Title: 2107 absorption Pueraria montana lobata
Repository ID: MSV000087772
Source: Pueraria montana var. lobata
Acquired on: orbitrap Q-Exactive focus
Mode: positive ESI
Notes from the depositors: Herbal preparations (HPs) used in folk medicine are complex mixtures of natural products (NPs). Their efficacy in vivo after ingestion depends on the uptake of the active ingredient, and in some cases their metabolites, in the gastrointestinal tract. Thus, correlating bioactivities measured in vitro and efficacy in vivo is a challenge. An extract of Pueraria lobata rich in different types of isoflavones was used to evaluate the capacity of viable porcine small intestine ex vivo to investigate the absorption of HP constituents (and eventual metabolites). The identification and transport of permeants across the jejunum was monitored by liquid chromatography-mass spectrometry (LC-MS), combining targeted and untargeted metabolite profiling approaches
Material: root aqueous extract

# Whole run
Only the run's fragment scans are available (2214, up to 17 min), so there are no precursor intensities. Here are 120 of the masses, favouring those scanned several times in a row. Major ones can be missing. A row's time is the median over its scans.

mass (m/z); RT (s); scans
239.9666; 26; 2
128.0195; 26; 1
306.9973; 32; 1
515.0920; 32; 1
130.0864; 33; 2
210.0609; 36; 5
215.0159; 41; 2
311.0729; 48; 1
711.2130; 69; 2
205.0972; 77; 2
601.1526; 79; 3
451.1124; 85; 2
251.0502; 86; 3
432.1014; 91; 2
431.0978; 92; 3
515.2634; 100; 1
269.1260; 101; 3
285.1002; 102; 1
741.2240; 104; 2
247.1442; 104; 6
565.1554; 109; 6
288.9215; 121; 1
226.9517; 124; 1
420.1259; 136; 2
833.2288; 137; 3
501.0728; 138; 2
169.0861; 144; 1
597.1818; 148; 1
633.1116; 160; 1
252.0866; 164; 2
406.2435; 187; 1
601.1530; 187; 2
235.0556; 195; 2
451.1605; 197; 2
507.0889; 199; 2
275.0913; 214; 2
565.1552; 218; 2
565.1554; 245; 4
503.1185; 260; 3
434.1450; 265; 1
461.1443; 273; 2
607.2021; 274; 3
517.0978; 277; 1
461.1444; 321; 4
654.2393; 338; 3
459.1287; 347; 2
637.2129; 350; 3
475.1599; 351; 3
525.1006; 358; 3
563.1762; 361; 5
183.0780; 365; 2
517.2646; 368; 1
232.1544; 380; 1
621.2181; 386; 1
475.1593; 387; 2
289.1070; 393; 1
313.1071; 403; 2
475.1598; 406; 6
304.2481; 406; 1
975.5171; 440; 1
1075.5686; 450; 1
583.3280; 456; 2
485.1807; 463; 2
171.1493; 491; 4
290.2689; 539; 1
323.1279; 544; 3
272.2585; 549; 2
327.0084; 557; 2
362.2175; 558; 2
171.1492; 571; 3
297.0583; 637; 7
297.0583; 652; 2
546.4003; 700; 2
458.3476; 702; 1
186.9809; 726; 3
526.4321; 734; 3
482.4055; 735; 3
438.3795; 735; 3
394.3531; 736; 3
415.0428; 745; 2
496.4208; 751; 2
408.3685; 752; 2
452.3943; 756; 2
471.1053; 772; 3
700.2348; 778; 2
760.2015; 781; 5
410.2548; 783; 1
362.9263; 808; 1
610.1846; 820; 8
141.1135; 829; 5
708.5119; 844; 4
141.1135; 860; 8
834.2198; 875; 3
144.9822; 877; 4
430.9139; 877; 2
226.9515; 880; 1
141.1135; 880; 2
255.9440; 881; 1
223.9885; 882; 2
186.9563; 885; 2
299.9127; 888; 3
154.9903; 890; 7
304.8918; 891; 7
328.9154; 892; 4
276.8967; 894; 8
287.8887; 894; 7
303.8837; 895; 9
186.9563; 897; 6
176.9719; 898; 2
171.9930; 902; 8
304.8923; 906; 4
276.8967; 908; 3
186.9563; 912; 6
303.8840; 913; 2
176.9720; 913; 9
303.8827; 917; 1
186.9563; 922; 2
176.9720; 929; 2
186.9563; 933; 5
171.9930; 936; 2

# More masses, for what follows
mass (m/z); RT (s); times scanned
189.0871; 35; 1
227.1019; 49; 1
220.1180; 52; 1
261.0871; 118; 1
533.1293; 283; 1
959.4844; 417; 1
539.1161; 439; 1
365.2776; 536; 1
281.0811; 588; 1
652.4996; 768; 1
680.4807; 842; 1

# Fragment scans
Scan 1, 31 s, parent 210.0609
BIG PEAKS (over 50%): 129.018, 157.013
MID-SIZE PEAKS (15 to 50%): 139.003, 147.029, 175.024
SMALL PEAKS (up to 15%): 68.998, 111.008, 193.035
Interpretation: [M+NH4]+, C6H8O7, O=C(O)CC(O)(CC(=O)O)C(=O)O, Citric acid [level 2].
Peak assignments: 193.035: C6H9O7+ (NH3 lost); 175.024: C6H7O6+ (H2O + NH3 lost); 157.013: C6H5O5+ (2 H2O + NH3 lost); 147.029: C5H7O5+ (CH5NO2 lost); 129.018: C5H5O4+; 111.008: C5H3O3+; 68.998: C3HO2+

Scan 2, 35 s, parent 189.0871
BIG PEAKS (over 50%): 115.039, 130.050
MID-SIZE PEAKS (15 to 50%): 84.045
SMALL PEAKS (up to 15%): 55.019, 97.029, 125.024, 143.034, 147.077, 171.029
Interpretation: Likely Aceglutamide, CC(=O)NC(CCC(N)=O)C(=O)O (C7H12N2O4, [M+H]+).
Structure candidates for C7H12N2O4 [M+H]+, most likely first: Aceglutamide, CC(=O)NC(CCC(N)=O)C(=O)O (72%); not listed (28%)
Peak assignments: 147.077: C5H11N2O3+ (C2H2O lost); 143.034: C6H7O4+ (CH6N2 lost); 130.050: C5H8NO3+ (C2H5NO lost); 125.024: C6H5O3+; 115.039: C5H7O3+ (C2H6N2O lost); 97.029: C5H5O2+ (C2H8N2O2 lost); 84.045: C4H6NO+; 55.019: C3H3O+

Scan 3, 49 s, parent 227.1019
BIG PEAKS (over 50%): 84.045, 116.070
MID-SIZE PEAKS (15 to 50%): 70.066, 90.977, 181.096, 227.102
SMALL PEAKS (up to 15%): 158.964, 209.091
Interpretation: Level 2: PyroGlu-Pro | C10H14N2O4 | [M+H]+ | O=C1CCC(C(=O)N2CCCC2C(=O)O)N1.
Peak assignments: 227.102: C10H15N2O4+ precursor; 181.096: C9H13N2O2+ (CH2O2 lost); 116.070: C5H10NO2+; 84.045: C4H6NO+ (piece *C1CCC(=O)N1); 70.066: C4H8N+ pyrrolinium (proline/pyrrolidine immonium)

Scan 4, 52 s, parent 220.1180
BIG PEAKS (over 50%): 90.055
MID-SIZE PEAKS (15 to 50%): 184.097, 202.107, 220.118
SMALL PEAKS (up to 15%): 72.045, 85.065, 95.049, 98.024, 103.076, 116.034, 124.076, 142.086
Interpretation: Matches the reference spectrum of pantothenic acid. Formula C9H17NO5, ion [M+H]+, structure CC(C)(CO)C(O)C(=O)NCCC(=O)O.
Peak assignments: 220.118: C9H18NO5+ precursor; 202.107: C9H16NO4+ (H2O lost); 184.097: C9H14NO3+ (2 H2O lost); 142.086: C7H12NO2+ (C2H6O3 lost); 124.076: C7H10NO+; 116.034: C4H6NO3+ (piece *C(=O)NCCC(=O)O); 103.076: C5H11O2+ (piece *C(O)C(C)(C)CO); 98.024: C4H4NO2+; 95.049: C6H7O+; 90.055: C3H8NO2+; 85.065: C5H9O+; 72.045: C3H6NO+

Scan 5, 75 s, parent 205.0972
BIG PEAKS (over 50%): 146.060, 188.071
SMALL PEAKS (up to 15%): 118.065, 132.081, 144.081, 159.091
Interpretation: Tryptophan, C11H12N2O2, [M+H]+, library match (level 2). SMILES NC(Cc1c[nH]c2ccccc12)C(=O)O The spectrum does not separate it from O=C(O)CNCc1c[nH]c2ccccc12.
Peak assignments: 188.071: C11H10NO2+ (NH3 lost); 159.091: C10H11N2+ (CH2O2 lost); 146.060: C9H8NO+ (C2H5NO lost); 144.081: C10H10N+ (CH3NO2 lost); 132.081: C9H10N+ (C2H3NO2 lost); 118.065: C8H8N+ (C3H5NO2 lost)

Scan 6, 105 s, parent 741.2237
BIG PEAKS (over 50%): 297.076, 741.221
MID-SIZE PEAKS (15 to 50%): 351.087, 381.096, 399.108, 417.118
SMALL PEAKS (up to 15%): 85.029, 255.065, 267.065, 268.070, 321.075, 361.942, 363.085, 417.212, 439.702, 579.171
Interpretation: [M+H]+ of C33H40O19; a weak lead is O=c1c(-c2ccc(O)cc2)coc2c(C3OC(COC4OC(CO)C(OC5OC(CO)C(O)C(O)C5O)C(O)C4O)C(O)C(O)C3O)c(O)ccc12 or something close to it.
Peak assignments: 741.221: C33H41O19+ precursor; 579.171: C27H31O14+; 417.212: C20H33O9+; 417.118: C21H21O9+; 399.108: C21H19O8+; 381.096: C21H17O7+; 351.087: C20H15O6+; 321.075: C19H13O5+; 297.076: C17H13O5+; 267.065: C16H11O4+; 255.065: C15H11O4+; 85.029: C4H5O2+

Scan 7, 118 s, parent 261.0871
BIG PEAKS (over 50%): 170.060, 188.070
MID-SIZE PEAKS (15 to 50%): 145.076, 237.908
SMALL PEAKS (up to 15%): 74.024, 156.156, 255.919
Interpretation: Likely O=C(O)C1Cc2c([nH]c3ccccc23)C(C(=O)O)N1 (C13H12N2O4, [M+H]+).
Structure candidates for C13H12N2O4 [M+H]+, most likely first: O=C(O)C1Cc2c([nH]c3ccccc23)C(C(=O)O)N1 (73%); not listed (27%)
Peak assignments: 188.070: C11H10NO2+ (C2H3NO2 lost); 170.060: C11H8NO+ (C2H5NO3 lost); 145.076: C9H9N2+; 74.024: C2H4NO2+

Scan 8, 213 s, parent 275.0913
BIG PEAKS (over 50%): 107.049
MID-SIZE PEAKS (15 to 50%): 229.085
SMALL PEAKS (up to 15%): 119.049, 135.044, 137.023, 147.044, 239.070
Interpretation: [M+H]+ of C15H14O5; a weak lead is 4,2',4',alpha-Tetrahydroxydihydrochalcone, O=C(c1ccc(O)cc1O)C(O)Cc1ccc(O)cc1 or something close to it.
Structure candidates for C15H14O5 [M+H]+, most likely first: 4,2',4',alpha-Tetrahydroxydihydrochalcone, O=C(c1ccc(O)cc1O)C(O)Cc1ccc(O)cc1 (35%); not listed (65%)
Peak assignments: 239.070: C15H11O3+ (2 H2O lost); 229.085: C14H13O3+ (CH2O2 lost); 147.044: C9H7O2+; 137.023: C7H5O3+; 135.044: C8H7O2+; 119.049: C8H7O+; 107.049: C7H7O+

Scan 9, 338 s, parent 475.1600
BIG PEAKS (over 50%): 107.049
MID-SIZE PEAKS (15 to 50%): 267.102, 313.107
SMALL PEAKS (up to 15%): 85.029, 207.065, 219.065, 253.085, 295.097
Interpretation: [M+H]+ of C24H26O10; a weak lead is COc1ccc(C2=CC(=O)OC2Cc2ccc(O)cc2)c(OC2OC(CO)C(O)C(O)C2O)c1 or something close to it.
Structure candidates for C24H26O10 [M+H]+, most likely first: COc1ccc(C2=CC(=O)OC2Cc2ccc(O)cc2)c(OC2OC(CO)C(O)C(O)C2O)c1 (27%); COc1ccc(C2=CC(=O)OC2Cc2ccc(OC3OC(CO)C(O)C(O)C3O)cc2)c(O)c1 (8%); not listed (65%)
Peak assignments: 313.107: C18H17O5+; 295.097: C18H15O4+; 267.102: C17H15O3+; 219.065: C12H11O4+; 207.065: C11H11O4+; 107.049: C7H7O+; 85.029: C4H5O2+

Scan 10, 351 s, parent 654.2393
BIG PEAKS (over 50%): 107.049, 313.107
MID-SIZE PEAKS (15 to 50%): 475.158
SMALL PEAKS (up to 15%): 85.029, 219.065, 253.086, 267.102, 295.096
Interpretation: [M+NH4]+ of C30H36O15; a weak lead is COc1ccc(C2=CC(=O)OC2Cc2ccc(OC3OC(CO)C(O)C(O)C3O)cc2)c(OC2OC(CO)C(O)C(O)C2O)c1 or something close to it.
Peak assignments: 313.107: C18H17O5+; 295.096: C18H15O4+; 267.102: C17H15O3+; 253.086: C16H13O3+; 219.065: C12H11O4+; 107.049: C7H7O+; 85.029: C4H5O2+

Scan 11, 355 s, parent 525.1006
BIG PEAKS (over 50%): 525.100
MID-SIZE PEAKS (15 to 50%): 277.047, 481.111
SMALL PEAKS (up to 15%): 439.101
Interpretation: [M+Na]+ of C24H22O12; probably Malonyldaidzin, O=C(O)CC(=O)OCC1OC(Oc2ccc3c(=O)c(-c4ccc(O)cc4)coc3c2)C(O)C(O)C1O or a near isomer.
Structure candidates for C24H22O12 [M+Na]+, most likely first: Malonyldaidzin, O=C(O)CC(=O)OCC1OC(Oc2ccc3c(=O)c(-c4ccc(O)cc4)coc3c2)C(O)C(O)C1O (27%); O=C(O)CC(=O)OCC1OC(Oc2cc(O)c3c(=O)cc(-c4ccccc4)oc3c2)C(O)C(O)C1O (14%); O=C(O)CC(=O)OCC1OC(Oc2cc(O)c3c(=O)c(-c4ccccc4)coc3c2)C(O)C(O)C1O (5%); O=C(O)CC(=O)OCC1OC(Oc2cccc3c(=O)c(-c4ccc(O)cc4)coc23)C(O)C(O)C1O (4%); not listed (50%)
Peak assignments: 525.100: C24H22NaO12+ precursor; 481.111: C23H22NaO10+ (CO2 lost); 439.101: C21H20NaO9+ (C3H2O3 lost); 277.047: C15H10NaO4+

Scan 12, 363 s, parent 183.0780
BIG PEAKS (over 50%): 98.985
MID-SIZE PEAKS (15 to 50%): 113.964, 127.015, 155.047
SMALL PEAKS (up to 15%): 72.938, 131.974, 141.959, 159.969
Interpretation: C6H15O4P, seen as [M+H]+; assigned to Triethyl phosphate, CCOP(=O)(OCC)OCC.
Structure candidates for C6H15O4P [M+H]+, most likely first: Triethyl phosphate, CCOP(=O)(OCC)OCC (97%); not listed (3%)
Peak assignments: 155.047: C4H12O4P+ (C2H4 lost); 127.015: C2H8O4P+ (C4H8 lost); 98.985: H4O4P+ (C6H12 lost)

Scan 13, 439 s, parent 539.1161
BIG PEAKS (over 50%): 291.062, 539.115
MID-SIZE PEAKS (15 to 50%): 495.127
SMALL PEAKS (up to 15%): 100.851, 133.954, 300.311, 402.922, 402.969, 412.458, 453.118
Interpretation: [M+Na]+ of C25H24O12; a weak lead is 6'-Malonyl Ononin, COc1ccc(-c2coc3cc(OC4OC(COC(=O)CC(=O)O)C(O)C(O)C4O)ccc3c2=O)cc1 or something close to it.
Peak assignments: 539.115: C25H24NaO12+ precursor; 495.127: C24H24NaO10+ (CO2 lost); 453.118: C24H21O9+ (CH3NaO3 lost); 291.062: C16H12NaO4+

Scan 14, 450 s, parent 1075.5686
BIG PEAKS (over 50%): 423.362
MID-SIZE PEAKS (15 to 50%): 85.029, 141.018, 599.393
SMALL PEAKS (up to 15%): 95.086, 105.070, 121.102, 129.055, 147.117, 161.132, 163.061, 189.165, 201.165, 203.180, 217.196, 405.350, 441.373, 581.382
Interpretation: [M+H]+ of C53H86O22; probably CC1OC(OC2CC(C)(C)CC3C4=CCC5C6(C)CCC(OC7OC(C(=O)O)C(O)C(O)C7OC7OC(CO)C(O)C(O)C7OC7OCC(O)C(O)C7O)C(C)(CO)C6CCC5(C)C4(C)CCC23C)C(O)C(O)C1O or a near isomer.
Peak assignments: 599.393: C36H55O7+; 441.373: C30H49O2+; 423.362: C30H47O+; 217.196: C16H25+; 203.180: C15H23+; 163.061: C6H11O5+; 161.132: C12H17+; 147.117: C11H15+; 141.018: C6H5O4+; 129.055: C6H9O3+; 121.102: C9H13+; 105.070: C8H9+; 95.086: C7H11+; 85.029: C4H5O2+

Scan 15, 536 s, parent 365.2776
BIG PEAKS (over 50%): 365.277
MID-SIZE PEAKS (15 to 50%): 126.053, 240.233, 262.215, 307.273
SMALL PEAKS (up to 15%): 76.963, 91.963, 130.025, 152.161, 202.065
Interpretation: [M+Na]+ of C19H38N2O3: Lauramidopropyl betaine, CCCCCCCCCCCC(=O)NCCC[N+](C)(C)CC(=O)[O-], or an isomer much like it.
Peak assignments: 365.277: C19H38N2NaO3+ precursor; 307.273: C17H36N2NaO+ (C2H2O2 lost); 262.215: C15H29NNaO+; 240.233: C15H30NO+; 126.053: C4H9NNaO2+

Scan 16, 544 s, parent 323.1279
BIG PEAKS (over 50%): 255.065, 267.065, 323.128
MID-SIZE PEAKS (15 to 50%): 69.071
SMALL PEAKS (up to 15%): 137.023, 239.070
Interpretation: neobavaisoflavone, C20H18O4, [M+H]+, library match (level 2). SMILES CC(C)=CCc1cc(-c2coc3cc(O)ccc3c2=O)ccc1O.
Peak assignments: 323.128: C20H19O4+ precursor; 267.065: C16H11O4+ (piece *Cc1cc(-c2coc3cc(O)ccc3c2=O)ccc1O); 255.065: C15H11O4+ (piece *c1cc(-c2coc3cc(O)ccc3c2=O)ccc1O); 239.070: C15H11O3+ (C5H8O lost); 137.023: C7H5O3+; 69.071: C5H9+ (piece *CC=C(C)C)

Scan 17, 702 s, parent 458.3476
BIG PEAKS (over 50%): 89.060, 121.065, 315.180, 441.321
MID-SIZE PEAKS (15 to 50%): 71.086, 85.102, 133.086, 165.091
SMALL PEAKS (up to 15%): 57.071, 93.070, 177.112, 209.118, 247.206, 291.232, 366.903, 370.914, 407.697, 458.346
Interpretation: [M+NH4]+ of C25H44O6; a weak lead is CCCCCCC(C)(C)c1ccc(OCCOCCOCCOCCOCCO)cc1 or something close to it.
Structure candidates for C25H44O6 [M+NH4]+, most likely first: CCCCCCC(C)(C)c1ccc(OCCOCCOCCOCCOCCO)cc1 (40%); CCCCCCCCCc1ccc(OCCOCCOCCOCCOCCO)cc1 (12%); CCC(C)CCC(CC)c1ccc(OCCOCCOCCOCCOCCO)cc1 (3%); not listed (45%)
Peak assignments: 458.346: C25H48NO6+ precursor; 441.321: C25H45O6+ (NH3 lost); 315.180: C16H27O6+; 247.206: C17H27O+; 209.118: C12H17O3+; 165.091: C10H13O2+; 121.065: C8H9O+; 93.070: C7H9+; 85.102: C6H13+; 71.086: C5H11+; 57.071: C4H9+

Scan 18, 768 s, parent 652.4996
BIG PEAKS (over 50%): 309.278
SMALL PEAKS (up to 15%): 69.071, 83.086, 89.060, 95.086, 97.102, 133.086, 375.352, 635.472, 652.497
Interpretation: [M+NH4]+ of C34H66O10; a weak lead is CCCCCCCCC=CCCCCCCCC(=O)OCCOCCOCCOCCOCCOCCOCCOCCO or something close to it.
Peak assignments: 652.497: C34H70NO10+ precursor; 635.472: C34H67O10+ (NH3 lost); 309.278: C20H37O2+; 97.102: C7H13+; 95.086: C7H11+; 83.086: C6H11+; 69.071: C5H9+

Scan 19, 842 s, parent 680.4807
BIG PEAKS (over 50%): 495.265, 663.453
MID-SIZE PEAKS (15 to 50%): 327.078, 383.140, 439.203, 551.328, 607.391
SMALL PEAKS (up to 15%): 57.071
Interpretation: Likely Tris(2,4-di-tert-butylphenyl)phosphate, CC(C)(C)c1ccc(OP(=O)(Oc2ccc(C(C)(C)C)cc2C(C)(C)C)Oc2ccc(C(C)(C)C)cc2C(C)(C)C)c(C(C)(C)C)c1 (C42H63O4P, [M+NH4]+). Likely class: Organic phosphoric acids and derivatives.
Structure candidates for C42H63O4P [M+NH4]+, most likely first: Tris(2,4-di-tert-butylphenyl)phosphate, CC(C)(C)c1ccc(OP(=O)(Oc2ccc(C(C)(C)C)cc2C(C)(C)C)Oc2ccc(C(C)(C)C)cc2C(C)(C)C)c(C(C)(C)C)c1 (83%); not listed (17%)
Peak assignments: 663.453: C42H64O4P+ (NH3 lost); 607.391: C38H56O4P+ (C4H11N lost); 551.328: C34H48O4P+; 495.265: C30H40O4P+; 439.203: C26H32O4P+; 383.140: C22H24O4P+; 327.078: C18H16O4P+; 57.071: C4H9+ (piece *C(C)(C)C)

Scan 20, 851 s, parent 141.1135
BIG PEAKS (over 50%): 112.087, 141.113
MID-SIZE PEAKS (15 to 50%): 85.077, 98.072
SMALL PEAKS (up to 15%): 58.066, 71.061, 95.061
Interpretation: Level 2: Methenamine | C6H12N4 | [M+H]+ | C1N2CN3CN1CN(C2)C3.
Peak assignments: 141.113: C6H13N4+ precursor; 112.087: C5H10N3+ (CH3N lost); 98.072: C4H8N3+ (C2H5N lost); 85.077: C4H9N2+ (C2H4N2 lost); 71.061: C3H7N2+ (C3H6N2 lost); 58.066: C3H8N+ (C3H5N3 lost)

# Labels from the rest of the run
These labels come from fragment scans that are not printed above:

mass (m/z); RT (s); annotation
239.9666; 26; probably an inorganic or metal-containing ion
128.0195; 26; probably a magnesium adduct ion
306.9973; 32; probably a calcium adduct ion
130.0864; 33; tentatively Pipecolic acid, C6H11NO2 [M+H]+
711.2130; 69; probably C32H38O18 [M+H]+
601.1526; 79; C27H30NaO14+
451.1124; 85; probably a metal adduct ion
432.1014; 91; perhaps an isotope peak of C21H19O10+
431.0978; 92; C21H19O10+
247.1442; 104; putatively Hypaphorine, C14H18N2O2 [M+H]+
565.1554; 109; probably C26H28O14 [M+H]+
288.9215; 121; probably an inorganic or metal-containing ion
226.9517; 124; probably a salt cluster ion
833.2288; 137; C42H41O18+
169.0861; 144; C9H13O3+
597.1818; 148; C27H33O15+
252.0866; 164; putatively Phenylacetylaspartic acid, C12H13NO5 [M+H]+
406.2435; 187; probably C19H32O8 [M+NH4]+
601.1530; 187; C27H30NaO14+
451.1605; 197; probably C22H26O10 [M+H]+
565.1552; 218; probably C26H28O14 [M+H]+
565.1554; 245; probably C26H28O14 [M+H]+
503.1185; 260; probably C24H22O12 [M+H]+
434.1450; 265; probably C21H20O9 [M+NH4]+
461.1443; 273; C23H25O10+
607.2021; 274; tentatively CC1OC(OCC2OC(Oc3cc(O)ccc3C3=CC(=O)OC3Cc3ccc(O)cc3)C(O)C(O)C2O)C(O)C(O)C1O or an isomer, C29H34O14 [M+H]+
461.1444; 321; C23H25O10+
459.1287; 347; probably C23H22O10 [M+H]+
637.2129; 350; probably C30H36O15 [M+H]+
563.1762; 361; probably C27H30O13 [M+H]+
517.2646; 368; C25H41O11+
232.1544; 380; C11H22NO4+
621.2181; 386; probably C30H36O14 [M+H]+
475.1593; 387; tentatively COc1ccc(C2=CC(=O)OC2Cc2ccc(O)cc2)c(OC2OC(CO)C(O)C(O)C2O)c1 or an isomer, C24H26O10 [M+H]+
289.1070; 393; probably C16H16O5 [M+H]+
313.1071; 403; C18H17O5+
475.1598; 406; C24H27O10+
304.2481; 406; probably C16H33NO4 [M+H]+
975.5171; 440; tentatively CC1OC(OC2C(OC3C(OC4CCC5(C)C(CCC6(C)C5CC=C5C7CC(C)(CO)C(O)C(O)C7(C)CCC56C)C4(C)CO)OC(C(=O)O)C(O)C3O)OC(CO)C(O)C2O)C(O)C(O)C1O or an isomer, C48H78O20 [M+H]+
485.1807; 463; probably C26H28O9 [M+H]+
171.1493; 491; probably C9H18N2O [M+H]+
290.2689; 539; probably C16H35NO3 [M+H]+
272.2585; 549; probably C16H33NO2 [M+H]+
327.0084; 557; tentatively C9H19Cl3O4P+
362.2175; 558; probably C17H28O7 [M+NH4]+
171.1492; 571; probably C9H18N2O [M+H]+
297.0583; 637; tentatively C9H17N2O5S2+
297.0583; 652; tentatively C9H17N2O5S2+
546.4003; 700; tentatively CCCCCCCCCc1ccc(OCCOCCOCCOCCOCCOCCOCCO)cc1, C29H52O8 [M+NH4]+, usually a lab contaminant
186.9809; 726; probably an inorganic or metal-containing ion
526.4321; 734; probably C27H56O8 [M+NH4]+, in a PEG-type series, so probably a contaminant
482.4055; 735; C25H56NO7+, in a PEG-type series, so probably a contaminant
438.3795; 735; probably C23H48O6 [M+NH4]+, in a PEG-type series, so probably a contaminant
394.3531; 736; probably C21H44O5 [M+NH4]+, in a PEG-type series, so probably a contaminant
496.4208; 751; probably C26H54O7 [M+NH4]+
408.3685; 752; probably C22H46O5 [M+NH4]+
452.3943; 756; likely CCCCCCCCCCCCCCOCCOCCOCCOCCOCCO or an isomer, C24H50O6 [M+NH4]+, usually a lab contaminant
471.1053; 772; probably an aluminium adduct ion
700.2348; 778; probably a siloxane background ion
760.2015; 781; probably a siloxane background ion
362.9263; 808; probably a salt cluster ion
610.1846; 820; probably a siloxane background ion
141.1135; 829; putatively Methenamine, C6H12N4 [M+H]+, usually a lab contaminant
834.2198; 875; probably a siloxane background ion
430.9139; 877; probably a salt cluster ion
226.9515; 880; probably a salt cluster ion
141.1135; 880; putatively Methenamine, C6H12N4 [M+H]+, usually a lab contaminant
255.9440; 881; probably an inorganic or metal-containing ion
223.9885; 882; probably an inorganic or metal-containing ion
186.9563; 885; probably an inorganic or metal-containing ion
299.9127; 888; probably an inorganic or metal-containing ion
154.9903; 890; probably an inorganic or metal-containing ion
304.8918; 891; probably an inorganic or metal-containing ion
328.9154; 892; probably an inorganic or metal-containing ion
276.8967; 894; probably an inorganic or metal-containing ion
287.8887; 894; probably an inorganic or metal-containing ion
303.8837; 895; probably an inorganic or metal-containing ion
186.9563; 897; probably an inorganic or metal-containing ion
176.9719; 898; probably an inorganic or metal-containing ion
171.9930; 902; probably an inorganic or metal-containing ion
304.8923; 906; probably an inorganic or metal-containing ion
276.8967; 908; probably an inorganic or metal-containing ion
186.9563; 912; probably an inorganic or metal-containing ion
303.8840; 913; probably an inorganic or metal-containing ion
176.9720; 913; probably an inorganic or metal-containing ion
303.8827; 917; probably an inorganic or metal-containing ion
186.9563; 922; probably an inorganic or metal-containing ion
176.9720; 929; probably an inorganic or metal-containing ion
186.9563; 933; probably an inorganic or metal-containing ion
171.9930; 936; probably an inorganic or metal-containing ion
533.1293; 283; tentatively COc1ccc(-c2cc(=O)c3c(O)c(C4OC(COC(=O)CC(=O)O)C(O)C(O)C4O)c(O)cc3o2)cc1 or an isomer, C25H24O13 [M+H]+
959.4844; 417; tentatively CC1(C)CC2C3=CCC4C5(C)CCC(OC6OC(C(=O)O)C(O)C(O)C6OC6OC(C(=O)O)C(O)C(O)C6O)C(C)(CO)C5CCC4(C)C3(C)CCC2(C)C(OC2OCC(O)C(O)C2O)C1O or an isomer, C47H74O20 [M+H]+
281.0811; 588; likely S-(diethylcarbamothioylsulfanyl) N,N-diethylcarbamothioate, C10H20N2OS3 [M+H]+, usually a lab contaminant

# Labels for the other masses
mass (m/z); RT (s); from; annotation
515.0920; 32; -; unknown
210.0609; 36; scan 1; putatively Citric acid, C6H8O7 [M+NH4]+
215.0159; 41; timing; probably [M+Na]+ of the molecule that gives 210.0609 (putatively Citric acid)
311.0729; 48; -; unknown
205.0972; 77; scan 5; putatively Tryptophan or an isomer, C11H12N2O2 [M+H]+
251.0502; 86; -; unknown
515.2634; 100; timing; probably [2M+Na]+ of the molecule that gives 247.1442 (putatively Hypaphorine)
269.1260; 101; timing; probably [M+Na]+ of the molecule that gives 247.1442 (putatively Hypaphorine)
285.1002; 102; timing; probably [M+K]+ of the molecule that gives 247.1442 (putatively Hypaphorine)
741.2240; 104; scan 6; tentatively O=c1c(-c2ccc(O)cc2)coc2c(C3OC(COC4OC(CO)C(OC5OC(CO)C(O)C(O)C5O)C(O)C4O)C(O)C(O)C3O)c(O)ccc12 or an isomer, C33H40O19 [M+H]+
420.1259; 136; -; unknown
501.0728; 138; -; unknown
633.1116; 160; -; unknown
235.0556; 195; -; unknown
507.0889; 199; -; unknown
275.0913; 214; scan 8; tentatively 4,2',4',alpha-Tetrahydroxydihydrochalcone or an isomer, C15H14O5 [M+H]+
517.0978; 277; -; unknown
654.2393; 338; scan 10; tentatively COc1ccc(C2=CC(=O)OC2Cc2ccc(OC3OC(CO)C(O)C(O)C3O)cc2)c(OC2OC(CO)C(O)C(O)C2O)c1 or an isomer, C30H36O15 [M+NH4]+
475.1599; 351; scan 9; tentatively COc1ccc(C2=CC(=O)OC2Cc2ccc(O)cc2)c(OC2OC(CO)C(O)C(O)C2O)c1 or an isomer, C24H26O10 [M+H]+
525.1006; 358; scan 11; likely Malonyldaidzin or an isomer, C24H22O12 [M+Na]+
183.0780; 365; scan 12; Triethyl phosphate, C6H15O4P [M+H]+, usually a lab contaminant
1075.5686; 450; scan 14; likely CC1OC(OC2CC(C)(C)CC3C4=CCC5C6(C)CCC(OC7OC(C(=O)O)C(O)C(O)C7OC7OC(CO)C(O)C(O)C7OC7OCC(O)C(O)C7O)C(C)(CO)C6CCC5(C)C4(C)CCC23C)C(O)C(O)C1O or an isomer, C53H86O22 [M+H]+
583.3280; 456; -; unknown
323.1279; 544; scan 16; putatively neobavaisoflavone, C20H18O4 [M+H]+
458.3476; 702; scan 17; tentatively CCCCCCC(C)(C)c1ccc(OCCOCCOCCOCCOCCO)cc1 or an isomer, C25H44O6 [M+NH4]+, usually a lab contaminant
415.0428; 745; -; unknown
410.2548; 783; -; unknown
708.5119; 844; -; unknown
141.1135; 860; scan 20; putatively Methenamine, C6H12N4 [M+H]+, usually a lab contaminant
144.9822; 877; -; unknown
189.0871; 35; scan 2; likely Aceglutamide, C7H12N2O4 [M+H]+
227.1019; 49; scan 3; putatively PyroGlu-Pro, C10H14N2O4 [M+H]+
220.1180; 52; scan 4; putatively pantothenic acid, C9H17NO5 [M+H]+
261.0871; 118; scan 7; likely O=C(O)C1Cc2c([nH]c3ccccc23)C(C(=O)O)N1, C13H12N2O4 [M+H]+
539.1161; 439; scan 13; tentatively 6'-Malonyl Ononin or an isomer, C25H24O12 [M+Na]+
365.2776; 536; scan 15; Lauramidopropyl betaine or an isomer, C19H38N2O3 [M+Na]+, usually a lab contaminant
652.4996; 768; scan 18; tentatively CCCCCCCCC=CCCCCCCCC(=O)OCCOCCOCCOCCOCCOCCOCCOCCO or an isomer, C34H66O10 [M+NH4]+, usually a lab contaminant
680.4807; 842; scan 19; likely Tris(2,4-di-tert-butylphenyl)phosphate, C42H63O4P [M+NH4]+, usually a lab contaminant

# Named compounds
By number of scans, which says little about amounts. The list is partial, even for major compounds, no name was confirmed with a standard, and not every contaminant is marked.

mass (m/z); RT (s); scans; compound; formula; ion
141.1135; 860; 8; putatively Methenamine, usually a lab contaminant; C6H12N4; [M+H]+
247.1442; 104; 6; putatively Hypaphorine; C14H18N2O2; [M+H]+
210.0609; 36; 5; putatively Citric acid; C6H8O7; [M+NH4]+
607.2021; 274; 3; tentatively CC1OC(OCC2OC(Oc3cc(O)ccc3C3=CC(=O)OC3Cc3ccc(O)cc3)C(O)C(O)C2O)C(O)C(O)C1O or an isomer; C29H34O14; [M+H]+
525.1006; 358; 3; likely Malonyldaidzin or an isomer; C24H22O12; [M+Na]+
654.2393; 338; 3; tentatively COc1ccc(C2=CC(=O)OC2Cc2ccc(OC3OC(CO)C(O)C(O)C3O)cc2)c(OC2OC(CO)C(O)C(O)C2O)c1 or an isomer; C30H36O15; [M+NH4]+
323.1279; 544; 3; putatively neobavaisoflavone; C20H18O4; [M+H]+
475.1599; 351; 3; tentatively COc1ccc(C2=CC(=O)OC2Cc2ccc(O)cc2)c(OC2OC(CO)C(O)C(O)C2O)c1 or an isomer; C24H26O10; [M+H]+
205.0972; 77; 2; putatively Tryptophan or an isomer; C11H12N2O2; [M+H]+
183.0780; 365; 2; Triethyl phosphate, usually a lab contaminant; C6H15O4P; [M+H]+
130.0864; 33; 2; tentatively Pipecolic acid; C6H11NO2; [M+H]+
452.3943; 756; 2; likely CCCCCCCCCCCCCCOCCOCCOCCOCCOCCO or an isomer, usually a lab contaminant; C24H50O6; [M+NH4]+
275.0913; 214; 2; tentatively 4,2',4',alpha-Tetrahydroxydihydrochalcone or an isomer; C15H14O5; [M+H]+
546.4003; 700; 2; tentatively CCCCCCCCCc1ccc(OCCOCCOCCOCCOCCOCCOCCO)cc1, usually a lab contaminant; C29H52O8; [M+NH4]+
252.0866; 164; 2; putatively Phenylacetylaspartic acid; C12H13NO5; [M+H]+
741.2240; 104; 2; tentatively O=c1c(-c2ccc(O)cc2)coc2c(C3OC(COC4OC(CO)C(OC5OC(CO)C(O)C(O)C5O)C(O)C4O)C(O)C(O)C3O)c(O)ccc12 or an isomer; C33H40O19; [M+H]+
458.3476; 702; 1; tentatively CCCCCCC(C)(C)c1ccc(OCCOCCOCCOCCOCCO)cc1 or an isomer, usually a lab contaminant; C25H44O6; [M+NH4]+
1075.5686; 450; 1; likely CC1OC(OC2CC(C)(C)CC3C4=CCC5C6(C)CCC(OC7OC(C(=O)O)C(O)C(O)C7OC7OC(CO)C(O)C(O)C7OC7OCC(O)C(O)C7O)C(C)(CO)C6CCC5(C)C4(C)CCC23C)C(O)C(O)C1O or an isomer; C53H86O22; [M+H]+
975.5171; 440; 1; tentatively CC1OC(OC2C(OC3C(OC4CCC5(C)C(CCC6(C)C5CC=C5C7CC(C)(CO)C(O)C(O)C7(C)CCC56C)C4(C)CO)OC(C(=O)O)C(O)C3O)OC(CO)C(O)C2O)C(O)C(O)C1O or an isomer; C48H78O20; [M+H]+
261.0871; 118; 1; likely O=C(O)C1Cc2c([nH]c3ccccc23)C(C(=O)O)N1; C13H12N2O4; [M+H]+
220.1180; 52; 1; putatively pantothenic acid; C9H17NO5; [M+H]+
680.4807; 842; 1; likely Tris(2,4-di-tert-butylphenyl)phosphate, usually a lab contaminant; C42H63O4P; [M+NH4]+
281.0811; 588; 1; likely S-(diethylcarbamothioylsulfanyl) N,N-diethylcarbamothioate, usually a lab contaminant; C10H20N2OS3; [M+H]+
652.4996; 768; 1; tentatively CCCCCCCCC=CCCCCCCCC(=O)OCCOCCOCCOCCOCCOCCOCCOCCO or an isomer, usually a lab contaminant; C34H66O10; [M+NH4]+
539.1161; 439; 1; tentatively 6'-Malonyl Ononin or an isomer; C25H24O12; [M+Na]+
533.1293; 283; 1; tentatively COc1ccc(-c2cc(=O)c3c(O)c(C4OC(COC(=O)CC(=O)O)C(O)C(O)C4O)c(O)cc3o2)cc1 or an isomer; C25H24O13; [M+H]+
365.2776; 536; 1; Lauramidopropyl betaine or an isomer, usually a lab contaminant; C19H38N2O3; [M+Na]+
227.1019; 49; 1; putatively PyroGlu-Pro; C10H14N2O4; [M+H]+
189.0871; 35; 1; likely Aceglutamide; C7H12N2O4; [M+H]+
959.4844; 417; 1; tentatively CC1(C)CC2C3=CCC4C5(C)CCC(OC6OC(C(=O)O)C(O)C(O)C6OC6OC(C(=O)O)C(O)C(O)C6O)C(C)(CO)C5CCC4(C)C3(C)CCC2(C)C(OC2OCC(O)C(O)C2O)C1O or an isomer; C47H74O20; [M+H]+